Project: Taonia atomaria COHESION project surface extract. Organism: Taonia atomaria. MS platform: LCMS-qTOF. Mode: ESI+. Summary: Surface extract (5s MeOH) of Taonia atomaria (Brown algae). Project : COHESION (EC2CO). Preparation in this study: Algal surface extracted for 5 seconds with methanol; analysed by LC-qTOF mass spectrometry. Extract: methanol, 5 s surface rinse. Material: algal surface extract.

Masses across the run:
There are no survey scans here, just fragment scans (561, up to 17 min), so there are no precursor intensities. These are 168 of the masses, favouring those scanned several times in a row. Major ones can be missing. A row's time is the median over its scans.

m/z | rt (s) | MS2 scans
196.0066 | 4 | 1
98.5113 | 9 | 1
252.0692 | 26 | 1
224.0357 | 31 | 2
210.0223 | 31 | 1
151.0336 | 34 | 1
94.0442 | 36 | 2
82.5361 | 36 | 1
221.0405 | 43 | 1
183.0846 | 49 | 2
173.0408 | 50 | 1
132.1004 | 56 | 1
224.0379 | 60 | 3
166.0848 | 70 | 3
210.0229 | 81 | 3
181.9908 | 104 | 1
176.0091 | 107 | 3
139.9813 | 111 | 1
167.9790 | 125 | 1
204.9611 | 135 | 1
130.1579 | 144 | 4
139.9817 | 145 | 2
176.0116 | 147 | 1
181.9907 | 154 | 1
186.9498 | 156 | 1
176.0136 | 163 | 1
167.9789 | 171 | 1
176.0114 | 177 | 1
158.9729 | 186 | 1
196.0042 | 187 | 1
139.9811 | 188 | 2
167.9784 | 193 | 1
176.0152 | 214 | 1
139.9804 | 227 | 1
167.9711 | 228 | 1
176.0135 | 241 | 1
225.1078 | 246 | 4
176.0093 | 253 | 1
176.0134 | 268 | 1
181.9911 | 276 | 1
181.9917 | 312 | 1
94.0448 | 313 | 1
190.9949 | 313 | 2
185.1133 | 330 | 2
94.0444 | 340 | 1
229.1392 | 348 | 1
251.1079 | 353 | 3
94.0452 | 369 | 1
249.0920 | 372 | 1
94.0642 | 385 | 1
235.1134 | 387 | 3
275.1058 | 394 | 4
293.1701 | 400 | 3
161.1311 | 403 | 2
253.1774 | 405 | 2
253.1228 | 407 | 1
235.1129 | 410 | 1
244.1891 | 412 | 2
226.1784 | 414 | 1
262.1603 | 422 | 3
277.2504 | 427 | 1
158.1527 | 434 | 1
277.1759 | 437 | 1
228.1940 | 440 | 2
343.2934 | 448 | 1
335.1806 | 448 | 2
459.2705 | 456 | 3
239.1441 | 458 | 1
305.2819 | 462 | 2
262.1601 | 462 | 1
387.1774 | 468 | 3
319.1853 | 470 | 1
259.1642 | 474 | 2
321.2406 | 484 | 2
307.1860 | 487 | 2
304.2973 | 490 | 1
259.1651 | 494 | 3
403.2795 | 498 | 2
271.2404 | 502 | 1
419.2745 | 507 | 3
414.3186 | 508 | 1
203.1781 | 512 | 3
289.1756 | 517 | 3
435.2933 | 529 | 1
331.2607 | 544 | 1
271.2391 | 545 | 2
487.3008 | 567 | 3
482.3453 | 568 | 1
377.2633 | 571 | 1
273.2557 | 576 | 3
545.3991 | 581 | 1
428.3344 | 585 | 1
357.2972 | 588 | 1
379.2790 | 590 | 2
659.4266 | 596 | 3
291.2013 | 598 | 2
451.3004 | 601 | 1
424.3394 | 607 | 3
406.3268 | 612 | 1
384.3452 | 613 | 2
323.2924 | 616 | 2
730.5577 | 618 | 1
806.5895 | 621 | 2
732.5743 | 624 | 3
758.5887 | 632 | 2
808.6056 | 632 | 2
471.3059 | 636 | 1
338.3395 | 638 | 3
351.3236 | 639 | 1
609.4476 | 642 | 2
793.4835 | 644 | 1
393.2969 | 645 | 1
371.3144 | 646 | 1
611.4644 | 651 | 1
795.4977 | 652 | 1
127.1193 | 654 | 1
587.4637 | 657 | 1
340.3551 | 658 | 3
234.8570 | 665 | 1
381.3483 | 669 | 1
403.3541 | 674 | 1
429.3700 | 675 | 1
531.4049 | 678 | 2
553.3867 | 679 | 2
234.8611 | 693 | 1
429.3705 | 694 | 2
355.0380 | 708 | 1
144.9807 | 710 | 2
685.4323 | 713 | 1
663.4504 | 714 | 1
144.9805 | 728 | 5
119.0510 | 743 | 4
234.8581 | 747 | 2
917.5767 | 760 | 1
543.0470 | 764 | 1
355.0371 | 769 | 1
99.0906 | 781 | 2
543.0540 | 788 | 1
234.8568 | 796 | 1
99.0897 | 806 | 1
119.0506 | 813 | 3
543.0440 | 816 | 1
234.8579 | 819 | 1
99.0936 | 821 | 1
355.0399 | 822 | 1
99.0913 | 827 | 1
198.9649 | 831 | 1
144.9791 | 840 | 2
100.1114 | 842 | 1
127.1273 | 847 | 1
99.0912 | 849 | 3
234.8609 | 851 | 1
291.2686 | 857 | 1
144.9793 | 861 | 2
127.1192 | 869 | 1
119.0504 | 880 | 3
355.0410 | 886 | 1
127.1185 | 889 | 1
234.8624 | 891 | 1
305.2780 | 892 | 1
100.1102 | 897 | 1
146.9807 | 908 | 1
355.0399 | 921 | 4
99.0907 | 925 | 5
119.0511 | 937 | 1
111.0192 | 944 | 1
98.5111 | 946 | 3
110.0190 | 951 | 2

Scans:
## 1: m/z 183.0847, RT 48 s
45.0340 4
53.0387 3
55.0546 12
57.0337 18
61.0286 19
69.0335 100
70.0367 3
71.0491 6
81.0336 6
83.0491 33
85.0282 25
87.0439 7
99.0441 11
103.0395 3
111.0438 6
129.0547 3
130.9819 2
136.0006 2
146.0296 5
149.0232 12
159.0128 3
Formula C6H14O6, ion [M+H]+. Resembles Mannitol (OCC(O)C(O)C(O)C(O)CO) but not peak for peak; possibly an isomer.
Assigned peaks: 129.0547 C6H9O3+ (3 H2O lost); 111.0438 C6H7O2+; 103.0395 C4H7O3+; 99.0441 C5H7O2+; 87.0439 C4H7O2+; 85.0282 C4H5O2+; 83.0491 C5H7O+; 81.0336 C5H5O+; 71.0491 C4H7O+; 69.0335 C4H5O+; 61.0286 C2H5O2+; 57.0337 C3H5O+; 55.0546 C4H7+; 53.0387 C4H5+

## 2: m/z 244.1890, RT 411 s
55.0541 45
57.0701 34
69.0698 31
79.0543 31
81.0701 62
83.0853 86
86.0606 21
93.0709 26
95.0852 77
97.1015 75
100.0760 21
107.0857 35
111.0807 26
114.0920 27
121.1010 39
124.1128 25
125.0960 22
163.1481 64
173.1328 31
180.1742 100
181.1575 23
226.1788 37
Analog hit: Brassylic acid | O=C(O)CCCCCCCCCCCC(=O)O | [M+H]+ | delta -0.9840 | +HN -O. That gives C13H25NO3 ([M+H]+). Likely change: O replaced by NH (such as acid to amide). Treat the relationship as a lead only.
Assigned peaks: 226.1788 C13H24NO2+ (H2O lost); 180.1742 C12H22N+ (CH2O2 + H2O lost); 173.1328 C13H17+; 163.1481 C12H19+; 125.0960 C8H13O+; 124.1128 C8H14N+; 121.1010 C9H13+; 114.0920 C6H12NO+; 111.0807 C7H11O+; 107.0857 C8H11+; 100.0760 C5H10NO+; 97.1015 C7H13+; 95.0852 C7H11+; 93.0709 C7H9+; 83.0853 C6H11+; 81.0701 C6H9+; 79.0543 C6H7+; 69.0698 C5H9+; 57.0701 C4H9+; 55.0541 C4H7+

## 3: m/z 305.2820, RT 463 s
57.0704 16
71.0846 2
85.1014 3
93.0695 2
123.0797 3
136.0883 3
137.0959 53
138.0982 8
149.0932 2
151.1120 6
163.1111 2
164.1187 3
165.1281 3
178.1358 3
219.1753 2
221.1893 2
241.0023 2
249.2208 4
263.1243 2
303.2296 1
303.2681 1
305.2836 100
C21H37O+; most likely C21H36O as [M+H]+. No structure assigned. Estimated probability 0.75.
Assigned peaks: 305.2836 precursor; 249.2208 C17H29O+ (C4H8 lost); 165.1281 C11H17O+; 151.1120 C10H15O+; 137.0959 C9H13O+; 123.0797 C8H11O+; 93.0695 C7H9+; 85.1014 C6H13+; 57.0704 C4H9+

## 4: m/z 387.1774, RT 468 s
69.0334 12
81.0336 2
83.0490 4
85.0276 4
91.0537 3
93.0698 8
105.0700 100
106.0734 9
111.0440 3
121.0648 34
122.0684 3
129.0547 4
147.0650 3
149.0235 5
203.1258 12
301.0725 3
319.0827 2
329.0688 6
C22H27O6+; most likely C22H26O6 as [M+H]+. No structure assigned. Estimated probability 0.73.
Structure candidates for C22H26O6 [M+H]+, most likely first: 34% Cc1ccc(C2OC3COC(c4ccc(C)cc4)OC3C(C(O)CO)O2)cc1; 11% Cc1ccccc1C1(C)OC2COC(c3ccccc3)OC2C(C(O)CO)O1; 6% Cc1ccc(C2OCC(C(O)C(O)C3COC(c4ccc(C)cc4)O3)O2)cc1; 5% CC1(c2ccccc2)OC2COC(C)(c3ccccc3)OC2C(C(O)CO)O1; 4% Cc1ccc(C2OCC(C3OC(c4ccc(C)cc4)OC3C(O)CO)O2)cc1; 40% none of these
Assigned peaks: 149.0235 C8H5O3+; 121.0648 C8H9O+; 105.0700 C8H9+; 93.0698 C7H9+; 83.0490 C5H7O+; 69.0334 C4H5O+

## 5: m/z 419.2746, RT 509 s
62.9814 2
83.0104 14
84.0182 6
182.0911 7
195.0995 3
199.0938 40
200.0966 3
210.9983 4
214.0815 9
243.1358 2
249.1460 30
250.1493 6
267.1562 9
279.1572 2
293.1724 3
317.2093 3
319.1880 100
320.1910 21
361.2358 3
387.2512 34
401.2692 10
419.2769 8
C23H40NaO5+; most likely C23H40O5 as [M+Na]+. No structure assigned. Estimated probability 0.75.
Assigned peaks: 419.2769 precursor; 387.2512 C22H36NaO4+ (CH4O lost); 319.1880 C17H28NaO4+; 267.1562 C13H24NaO4+; 249.1460 C13H22NaO3+; 199.0938 C8H16NaO4+; 83.0104 C2H4NaO2+

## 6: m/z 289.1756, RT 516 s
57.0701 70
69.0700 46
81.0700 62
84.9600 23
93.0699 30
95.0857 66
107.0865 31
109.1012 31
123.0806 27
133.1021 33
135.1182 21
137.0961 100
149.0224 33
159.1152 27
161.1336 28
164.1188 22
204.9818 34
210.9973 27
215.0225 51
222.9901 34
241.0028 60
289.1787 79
C16H26NaO3+; most likely C16H26O3 as [M+Na]+. No structure assigned. This scan alone may not settle the call. Estimated probability 0.86.
Assigned peaks: 289.1787 precursor; 164.1188 C11H16O+•; 137.0961 C9H13O+; 133.1021 C10H13+; 123.0806 C8H11O+; 109.1012 C8H13+; 107.0865 C8H11+; 95.0857 C7H11+; 93.0699 C7H9+; 81.0700 C6H9+; 69.0700 C5H9+; 57.0701 C4H9+

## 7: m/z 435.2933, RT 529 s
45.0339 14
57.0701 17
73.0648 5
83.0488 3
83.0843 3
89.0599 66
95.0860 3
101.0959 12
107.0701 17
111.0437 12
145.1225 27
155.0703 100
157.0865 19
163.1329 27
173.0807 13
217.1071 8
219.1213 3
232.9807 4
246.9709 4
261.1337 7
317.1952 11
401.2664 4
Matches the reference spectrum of Bis[2-(2-butoxyethoxy)ethyl] hexandioate. Formula C22H42O8, ion [M+H]+, structure CCCCOCCOCCOC(=O)CCCCC(=O)OCCOCCOCCCC.
Assigned peaks: 317.1952 C16H29O6+ (*CCOC(=O)CCCCC(=O)OCCOCCOCCCC); 261.1337 C12H21O6+; 217.1071 C10H17O5+; 173.0807 C8H13O4+; 163.1329 C8H19O3+ (*OCCOCCOCCCC); 157.0865 C8H13O3+; 155.0703 C8H11O3+; 145.1225 C8H17O2+ (*CCOCCOCCCC); 111.0437 C6H7O2+; 107.0701 C4H11O3+; 101.0959 C6H13O+ (*CCOCCCC); 89.0599 C4H9O2+; 83.0488 C5H7O+; 73.0648 C4H9O+ (*OCCCC); 57.0701 C4H9+ (*CCCC)

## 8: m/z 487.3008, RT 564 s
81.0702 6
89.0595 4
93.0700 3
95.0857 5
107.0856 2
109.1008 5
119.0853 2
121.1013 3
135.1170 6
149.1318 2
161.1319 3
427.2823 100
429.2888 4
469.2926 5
C27H44NaO6+; most likely C27H44O6 as [M+Na]+. No structure assigned. Estimated probability 0.85.
Assigned peaks: 469.2926 C27H42NaO5+ (H2O lost); 427.2823 C25H40NaO4+ (C2H4O2 lost); 135.1170 C10H15+; 109.1008 C8H13+; 95.0857 C7H11+; 81.0702 C6H9+

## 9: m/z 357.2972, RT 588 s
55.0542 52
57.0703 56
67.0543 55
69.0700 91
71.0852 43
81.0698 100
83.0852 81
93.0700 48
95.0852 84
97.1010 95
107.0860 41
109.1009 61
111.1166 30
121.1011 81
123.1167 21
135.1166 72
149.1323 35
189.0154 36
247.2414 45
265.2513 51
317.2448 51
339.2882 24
Lipid MG 18:1 (C21H40O4, [M+H]+); chains and positions are not fixed. Estimated probability 0.95.
Assigned peaks: 339.2882 C21H39O3+ (H2O lost); 265.2513 C18H33O+ (C3H8O3 lost); 247.2414 C18H31+; 149.1323 C11H17+; 135.1166 C10H15+; 123.1167 C9H15+; 121.1011 C9H13+; 111.1166 C8H15+; 109.1009 C8H13+; 107.0860 C8H11+; 97.1010 C7H13+; 95.0852 C7H11+; 93.0700 C7H9+; 83.0852 C6H11+; 81.0698 C6H9+; 71.0852 C5H11+; 69.0700 C5H9+; 67.0543 C5H7+; 57.0703 C4H9+; 55.0542 C4H7+

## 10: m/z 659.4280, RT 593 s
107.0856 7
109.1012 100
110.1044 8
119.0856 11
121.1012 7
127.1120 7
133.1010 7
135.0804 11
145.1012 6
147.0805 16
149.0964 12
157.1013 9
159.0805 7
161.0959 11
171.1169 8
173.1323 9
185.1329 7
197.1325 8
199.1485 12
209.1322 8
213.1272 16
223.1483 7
[M+H]+, C42H58O6, CC(=O)OC1CC(C)(C)C(=C=CC(C)=CC=CC(C)=CC=CC=C(C)C=CC=C(C)C(=O)CC23OC2(C)CC(O)CC3(C)C)C(C)(O)C1, Fucoxanthin [level 2] Isomers are not excluded.
Assigned peaks: 223.1483 C17H19+; 213.1272 C15H17O+; 209.1322 C16H17+; 199.1485 C15H19+; 197.1325 C15H17+; 185.1329 C14H17+; 173.1323 C13H17+; 171.1169 C13H15+; 161.0959 C11H13O+; 159.0805 C11H11O+; 157.1013 C12H13+; 149.0964 C10H13O+; 147.0805 C10H11O+; 145.1012 C11H13+; 135.0804 C9H11O+; 133.1010 C10H13+; 127.1120 C8H15O+; 121.1012 C9H13+; 119.0856 C9H11+; 109.1012 C8H13+; 107.0856 C8H11+

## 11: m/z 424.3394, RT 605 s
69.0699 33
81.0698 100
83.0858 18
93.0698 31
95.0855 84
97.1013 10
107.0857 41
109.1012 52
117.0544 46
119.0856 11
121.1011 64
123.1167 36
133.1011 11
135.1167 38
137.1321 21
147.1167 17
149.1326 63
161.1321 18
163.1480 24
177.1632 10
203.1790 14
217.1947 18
C25H46NO4+; most likely C25H42O4 as [M+NH4]+. No structure assigned. Estimated probability 0.96.
Assigned peaks: 217.1947 C16H25+; 203.1790 C15H23+; 177.1632 C13H21+; 163.1480 C12H19+; 161.1321 C12H17+; 149.1326 C11H17+; 147.1167 C11H15+; 137.1321 C10H17+; 135.1167 C10H15+; 133.1011 C10H13+; 123.1167 C9H15+; 121.1011 C9H13+; 119.0856 C9H11+; 117.0544 C5H9O3+; 109.1012 C8H13+; 107.0857 C8H11+; 97.1013 C7H13+; 95.0855 C7H11+; 93.0698 C7H9+; 83.0858 C6H11+; 81.0698 C6H9+; 69.0699 C5H9+

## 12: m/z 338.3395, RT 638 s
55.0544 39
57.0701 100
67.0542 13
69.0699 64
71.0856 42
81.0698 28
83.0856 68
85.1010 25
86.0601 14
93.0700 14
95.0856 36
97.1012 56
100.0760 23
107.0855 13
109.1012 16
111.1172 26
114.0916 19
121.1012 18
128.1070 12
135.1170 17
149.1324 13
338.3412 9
C22H44NO+; most likely C22H43NO as [M+H]+. No structure assigned. Estimated probability 0.89.
Assigned peaks: 338.3412 precursor; 149.1324 C11H17+; 135.1170 C10H15+; 128.1070 C7H14NO+; 121.1012 C9H13+; 114.0916 C6H12NO+; 111.1172 C8H15+; 109.1012 C8H13+; 107.0855 C8H11+; 100.0760 C5H10NO+; 97.1012 C7H13+; 95.0856 C7H11+; 93.0700 C7H9+; 86.0601 C4H8NO+; 85.1010 C6H13+; 83.0856 C6H11+; 81.0698 C6H9+; 71.0856 C5H11+; 69.0699 C5H9+; 67.0542 C5H7+; 57.0701 C4H9+; 55.0544 C4H7+

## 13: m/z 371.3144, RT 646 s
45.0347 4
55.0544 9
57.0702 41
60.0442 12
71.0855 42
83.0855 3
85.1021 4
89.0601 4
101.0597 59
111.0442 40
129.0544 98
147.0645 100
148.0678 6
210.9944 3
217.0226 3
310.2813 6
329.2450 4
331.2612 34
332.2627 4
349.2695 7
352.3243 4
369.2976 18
Likely Di(2-ethylhexyl) adipate, CCCCC(CC)COC(=O)CCCCC(=O)OCC(CC)CCCC (C22H42O4, [M+H]+). Estimated probability 0.86.
Structure candidates for C22H42O4 [M+H]+, most likely first: 86% Di(2-ethylhexyl) adipate, CCCCC(CC)COC(=O)CCCCC(=O)OCC(CC)CCCC; 14% none of these
Assigned peaks: 147.0645 C6H11O4+; 129.0544 C6H9O3+; 111.0442 C6H7O2+; 101.0597 C5H9O2+; 85.1021 C6H13+; 71.0855 C5H11+; 57.0702 C4H9+ (*CCCC); 55.0544 C4H7+

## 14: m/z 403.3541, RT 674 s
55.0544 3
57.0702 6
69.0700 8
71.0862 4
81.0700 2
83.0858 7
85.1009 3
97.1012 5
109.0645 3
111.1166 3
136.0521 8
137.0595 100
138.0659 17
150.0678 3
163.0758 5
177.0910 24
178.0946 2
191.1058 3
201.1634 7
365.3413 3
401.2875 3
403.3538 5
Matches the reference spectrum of delta-Tocopherol. Formula C27H46O2, ion [M+H]+, structure Cc1cc(O)cc2c1OC(C)(CCCC(C)CCCC(C)CCCC(C)C)CC2. Chain isomers are possible.
Assigned peaks: 403.3538 precursor; 191.1058 C12H15O2+; 177.0910 C11H13O2+; 163.0758 C10H11O2+; 137.0595 C8H9O2+; 111.1166 C8H15+; 109.0645 C7H9O+; 97.1012 C7H13+; 85.1009 C6H13+; 83.0858 C6H11+; 81.0700 C6H9+; 71.0862 C5H11+; 69.0700 C5H9+; 57.0702 C4H9+; 55.0544 C4H7+

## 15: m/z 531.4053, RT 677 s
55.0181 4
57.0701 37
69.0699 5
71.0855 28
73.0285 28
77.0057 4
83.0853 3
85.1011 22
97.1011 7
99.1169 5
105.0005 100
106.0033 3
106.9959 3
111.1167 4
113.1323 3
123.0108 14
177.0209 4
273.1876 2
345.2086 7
Level 3: C30H58O5S | [M+H]+ | C(O)(CCCCC)CCCCCCOC(=O)CCSCCC(=O)OCCCCCCCCCCCC or isomer Chain isomers are possible.
Assigned peaks: 345.2086 C18H33O4S+; 273.1876 C15H29O2S+; 177.0209 C6H9O4S+; 123.0108 C3H7O3S+; 113.1323 C8H17+; 111.1167 C8H15+; 105.0005 C3H5O2S+; 99.1169 C7H15+; 97.1011 C7H13+; 85.1011 C6H13+; 83.0853 C6H11+; 77.0057 C2H5OS+; 73.0285 C3H5O2+; 71.0855 C5H11+

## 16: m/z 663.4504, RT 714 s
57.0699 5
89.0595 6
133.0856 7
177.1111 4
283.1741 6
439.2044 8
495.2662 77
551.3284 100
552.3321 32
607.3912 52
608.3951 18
Likely Tris(2,4-di-tert-butylphenyl)phosphate, CC(C)(C)c1ccc(OP(=O)(Oc2ccc(C(C)(C)C)cc2C(C)(C)C)Oc2ccc(C(C)(C)C)cc2C(C)(C)C)c(C(C)(C)C)c1 (C42H63O4P, [M+H]+). Estimated probability 0.80.
Structure candidates for C42H63O4P [M+H]+, most likely first: 80% Tris(2,4-di-tert-butylphenyl)phosphate, CC(C)(C)c1ccc(OP(=O)(Oc2ccc(C(C)(C)C)cc2C(C)(C)C)Oc2ccc(C(C)(C)C)cc2C(C)(C)C)c(C(C)(C)C)c1; 20% none of these
Assigned peaks: 607.3912 C38H56O4P+ (C4H8 lost); 551.3284 C34H48O4P+; 495.2662 C30H40O4P+; 439.2044 C26H32O4P+; 57.0699 C4H9+ (*C(C)(C)C)

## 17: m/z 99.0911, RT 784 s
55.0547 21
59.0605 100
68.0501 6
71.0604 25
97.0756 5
C5H11N2+; most likely C5H10N2 as [M+H]+. No structure assigned. Estimated probability 0.94.
Assigned peaks: 71.0604 C3H7N2+ (C2H4 lost); 68.0501 C4H6N+ (CH5N lost); 59.0605 C2H7N2+ (C3H4 lost); 55.0547 C4H7+ (CH4N2 lost)

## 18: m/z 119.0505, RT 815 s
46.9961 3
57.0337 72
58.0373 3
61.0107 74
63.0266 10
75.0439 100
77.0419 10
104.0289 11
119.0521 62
C5H11OS+; most likely C5H10OS as [M+H]+. No structure assigned. Estimated probability 0.86.
Assigned peaks: 119.0521 precursor; 77.0419 C3H9S+ (C2H2O lost); 63.0266 C2H7S+ (C3H4O lost); 61.0107 C2H5S+ (C3H6O lost); 57.0337 C3H5O+ (C2H6S lost)

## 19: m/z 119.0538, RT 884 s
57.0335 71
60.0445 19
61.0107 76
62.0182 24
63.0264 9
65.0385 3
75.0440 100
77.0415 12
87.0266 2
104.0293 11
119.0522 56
C5H11OS+; most likely C5H10OS as [M+H]+. No structure assigned. Estimated probability 0.86.
Assigned peaks: 119.0522 precursor; 77.0415 C3H9S+ (C2H2O lost); 63.0264 C2H7S+ (C3H4O lost); 61.0107 C2H5S+ (C3H6O lost); 57.0335 C3H5O+ (C2H6S lost)

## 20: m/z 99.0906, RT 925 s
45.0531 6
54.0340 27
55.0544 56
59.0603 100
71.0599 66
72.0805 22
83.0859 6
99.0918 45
C5H11N2+; most likely C5H10N2 as [M+H]+. No structure assigned. Estimated probability 0.95.
Assigned peaks: 99.0918 precursor; 72.0805 C4H10N+ (HCN lost); 71.0599 C3H7N2+ (C2H4 lost); 59.0603 C2H7N2+ (C3H4 lost); 55.0544 C4H7+ (CH4N2 lost); 54.0340 C3H4N+ (C2H7N lost)

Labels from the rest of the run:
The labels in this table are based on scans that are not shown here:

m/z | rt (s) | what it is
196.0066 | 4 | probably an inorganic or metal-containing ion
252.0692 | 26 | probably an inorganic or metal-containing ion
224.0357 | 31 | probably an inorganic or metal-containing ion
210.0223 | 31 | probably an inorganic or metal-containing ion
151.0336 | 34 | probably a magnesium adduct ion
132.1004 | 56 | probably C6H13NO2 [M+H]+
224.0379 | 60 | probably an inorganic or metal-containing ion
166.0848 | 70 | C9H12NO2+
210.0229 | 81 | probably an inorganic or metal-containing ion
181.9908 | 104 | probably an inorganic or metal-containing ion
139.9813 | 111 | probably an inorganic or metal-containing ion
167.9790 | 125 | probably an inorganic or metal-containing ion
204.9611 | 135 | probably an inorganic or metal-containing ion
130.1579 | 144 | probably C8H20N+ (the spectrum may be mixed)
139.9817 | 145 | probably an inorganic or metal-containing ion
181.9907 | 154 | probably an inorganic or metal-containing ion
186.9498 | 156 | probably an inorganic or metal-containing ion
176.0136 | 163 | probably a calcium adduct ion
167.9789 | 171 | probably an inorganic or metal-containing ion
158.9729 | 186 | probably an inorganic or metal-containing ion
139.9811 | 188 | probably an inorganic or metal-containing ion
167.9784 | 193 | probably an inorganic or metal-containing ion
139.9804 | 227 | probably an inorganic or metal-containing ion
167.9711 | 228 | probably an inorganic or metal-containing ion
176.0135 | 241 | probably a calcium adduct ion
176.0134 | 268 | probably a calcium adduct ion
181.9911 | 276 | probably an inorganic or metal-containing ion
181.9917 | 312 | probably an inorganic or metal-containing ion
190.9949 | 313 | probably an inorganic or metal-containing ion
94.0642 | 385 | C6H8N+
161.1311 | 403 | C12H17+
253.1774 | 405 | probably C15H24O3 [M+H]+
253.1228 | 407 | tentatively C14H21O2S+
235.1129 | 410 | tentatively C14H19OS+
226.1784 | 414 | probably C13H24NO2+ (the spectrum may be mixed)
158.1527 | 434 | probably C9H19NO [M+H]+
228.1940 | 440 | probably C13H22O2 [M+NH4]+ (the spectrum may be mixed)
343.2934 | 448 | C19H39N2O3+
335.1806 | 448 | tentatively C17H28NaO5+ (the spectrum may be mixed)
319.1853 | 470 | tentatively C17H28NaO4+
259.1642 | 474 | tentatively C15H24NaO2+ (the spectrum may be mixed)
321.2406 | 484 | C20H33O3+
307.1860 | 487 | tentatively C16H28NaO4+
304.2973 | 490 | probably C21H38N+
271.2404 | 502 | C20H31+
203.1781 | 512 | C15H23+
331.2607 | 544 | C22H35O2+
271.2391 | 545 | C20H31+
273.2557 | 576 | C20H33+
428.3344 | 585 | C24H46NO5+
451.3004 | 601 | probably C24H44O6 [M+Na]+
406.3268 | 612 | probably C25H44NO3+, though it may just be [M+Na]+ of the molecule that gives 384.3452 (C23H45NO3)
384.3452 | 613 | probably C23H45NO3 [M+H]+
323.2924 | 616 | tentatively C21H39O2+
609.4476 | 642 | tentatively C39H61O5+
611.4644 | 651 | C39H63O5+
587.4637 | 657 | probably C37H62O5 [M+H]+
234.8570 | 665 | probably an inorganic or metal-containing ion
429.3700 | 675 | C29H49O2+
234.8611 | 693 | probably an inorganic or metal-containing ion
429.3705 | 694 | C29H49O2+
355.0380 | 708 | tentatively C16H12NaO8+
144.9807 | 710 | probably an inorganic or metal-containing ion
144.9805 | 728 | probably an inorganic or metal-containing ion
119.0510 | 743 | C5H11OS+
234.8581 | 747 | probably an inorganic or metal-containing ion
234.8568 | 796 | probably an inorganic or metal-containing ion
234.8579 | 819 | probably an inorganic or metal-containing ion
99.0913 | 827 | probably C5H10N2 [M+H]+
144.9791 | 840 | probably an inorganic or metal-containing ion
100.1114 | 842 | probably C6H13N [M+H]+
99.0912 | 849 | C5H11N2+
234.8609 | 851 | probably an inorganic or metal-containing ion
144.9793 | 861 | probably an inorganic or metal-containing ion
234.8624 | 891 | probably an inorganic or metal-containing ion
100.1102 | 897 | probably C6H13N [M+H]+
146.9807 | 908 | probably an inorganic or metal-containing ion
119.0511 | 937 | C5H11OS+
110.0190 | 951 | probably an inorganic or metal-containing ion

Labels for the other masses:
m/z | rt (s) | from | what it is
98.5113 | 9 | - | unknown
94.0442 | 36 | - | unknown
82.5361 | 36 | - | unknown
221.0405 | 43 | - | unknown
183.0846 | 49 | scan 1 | tentatively Mannitol or an isomer, C6H14O6 [M+H]+
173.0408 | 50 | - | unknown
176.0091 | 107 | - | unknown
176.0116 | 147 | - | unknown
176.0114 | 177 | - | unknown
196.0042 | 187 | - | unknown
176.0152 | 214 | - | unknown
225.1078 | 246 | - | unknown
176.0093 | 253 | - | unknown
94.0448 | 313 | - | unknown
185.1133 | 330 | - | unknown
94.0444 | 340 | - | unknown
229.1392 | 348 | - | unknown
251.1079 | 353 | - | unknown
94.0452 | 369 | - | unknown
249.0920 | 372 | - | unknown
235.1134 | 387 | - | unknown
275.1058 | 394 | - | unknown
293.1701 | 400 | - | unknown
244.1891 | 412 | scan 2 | probably C13H25NO3 [M+H]+
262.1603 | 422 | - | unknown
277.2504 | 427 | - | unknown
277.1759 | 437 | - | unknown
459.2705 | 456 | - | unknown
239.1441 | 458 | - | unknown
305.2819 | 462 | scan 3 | probably C21H36O [M+H]+
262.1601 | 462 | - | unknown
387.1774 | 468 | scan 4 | probably C22H26O6 [M+H]+
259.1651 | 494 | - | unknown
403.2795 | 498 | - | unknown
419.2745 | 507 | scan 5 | probably C23H40O5 [M+Na]+
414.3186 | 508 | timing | probably [M+NH4]+ of the molecule that gives 419.2745 (C23H40O5)
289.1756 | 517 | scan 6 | probably C16H26O3 [M+Na]+
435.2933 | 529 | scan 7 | putatively Bis[2-(2-butoxyethoxy)ethyl] hexandioate, C22H42O8 [M+H]+, usually a lab contaminant
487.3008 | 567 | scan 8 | probably C27H44O6 [M+Na]+
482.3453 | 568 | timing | probably [M+NH4]+ of the molecule that gives 487.3008 (C27H44O6)
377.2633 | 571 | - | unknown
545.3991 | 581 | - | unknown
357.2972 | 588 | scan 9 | MG 18:1, C21H40O4 [M+H]+
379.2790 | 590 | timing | probably [M+Na]+ of the molecule that gives 357.2972 (MG 18:1)
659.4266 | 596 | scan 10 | putatively Fucoxanthin, C42H58O6 [M+H]+
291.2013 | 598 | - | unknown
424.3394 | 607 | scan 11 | probably C25H42O4 [M+NH4]+
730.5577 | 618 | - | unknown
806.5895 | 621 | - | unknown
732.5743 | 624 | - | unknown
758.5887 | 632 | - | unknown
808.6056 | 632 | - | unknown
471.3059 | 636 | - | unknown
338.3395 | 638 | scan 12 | probably C22H43NO [M+H]+
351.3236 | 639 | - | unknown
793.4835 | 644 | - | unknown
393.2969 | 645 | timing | probably [M+Na]+ of the molecule that gives 371.3144 (likely Di(2-ethylhexyl) adipate), usually a lab contaminant
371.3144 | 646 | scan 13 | likely Di(2-ethylhexyl) adipate, C22H42O4 [M+H]+, usually a lab contaminant
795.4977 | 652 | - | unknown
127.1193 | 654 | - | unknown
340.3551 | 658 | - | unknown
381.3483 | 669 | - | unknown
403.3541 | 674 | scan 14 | putatively delta-Tocopherol or an isomer, C27H46O2 [M+H]+
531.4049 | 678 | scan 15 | tentatively CCCCCCCCCCCCOC(=O)CCSCCC(=O)OCCCCCCC(O)CCCCC or an isomer, C30H58O5S [M+H]+, usually a lab contaminant
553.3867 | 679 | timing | probably [M+Na]+ of the molecule that gives 531.4049 (tentatively CCCCCCCCCCCCOC(=O)CCSCCC(=O)OCCCCCCC(O)CCCCC or an isomer), usually a lab contaminant
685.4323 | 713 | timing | probably [M+Na]+ of the molecule that gives 663.4504 (likely Tris(2,4-di-tert-butylphenyl)phosphate), usually a lab contaminant
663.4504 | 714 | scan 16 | likely Tris(2,4-di-tert-butylphenyl)phosphate, C42H63O4P [M+H]+, usually a lab contaminant
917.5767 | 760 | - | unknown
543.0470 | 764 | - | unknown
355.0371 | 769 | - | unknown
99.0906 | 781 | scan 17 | probably C5H10N2 [M+H]+
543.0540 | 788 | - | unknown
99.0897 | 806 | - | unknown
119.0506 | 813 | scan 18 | probably C5H10OS [M+H]+
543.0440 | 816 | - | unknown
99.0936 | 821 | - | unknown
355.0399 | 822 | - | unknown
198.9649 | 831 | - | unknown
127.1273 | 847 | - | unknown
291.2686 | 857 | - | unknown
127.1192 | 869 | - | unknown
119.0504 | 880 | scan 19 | probably C5H10OS [M+H]+
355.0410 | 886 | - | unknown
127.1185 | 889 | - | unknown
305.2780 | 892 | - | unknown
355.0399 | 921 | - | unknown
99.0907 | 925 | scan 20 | probably C5H10N2 [M+H]+
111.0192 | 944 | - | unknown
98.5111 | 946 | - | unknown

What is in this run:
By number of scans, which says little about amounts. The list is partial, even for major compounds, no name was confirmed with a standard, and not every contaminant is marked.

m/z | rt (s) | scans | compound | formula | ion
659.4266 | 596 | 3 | putatively Fucoxanthin | C42H58O6 | [M+H]+
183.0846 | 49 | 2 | tentatively Mannitol or an isomer | C6H14O6 | [M+H]+
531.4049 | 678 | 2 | tentatively CCCCCCCCCCCCOC(=O)CCSCCC(=O)OCCCCCCC(O)CCCCC or an isomer, usually a lab contaminant | C30H58O5S | [M+H]+
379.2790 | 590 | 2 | MG 18:1 | C21H40O4 | probably [M+Na]+
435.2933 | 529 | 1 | putatively Bis[2-(2-butoxyethoxy)ethyl] hexandioate, usually a lab contaminant | C22H42O8 | [M+H]+
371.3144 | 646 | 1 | likely Di(2-ethylhexyl) adipate, usually a lab contaminant | C22H42O4 | [M+H]+
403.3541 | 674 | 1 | putatively delta-Tocopherol or an isomer | C27H46O2 | [M+H]+
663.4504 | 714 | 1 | likely Tris(2,4-di-tert-butylphenyl)phosphate, usually a lab contaminant | C42H63O4P | [M+H]+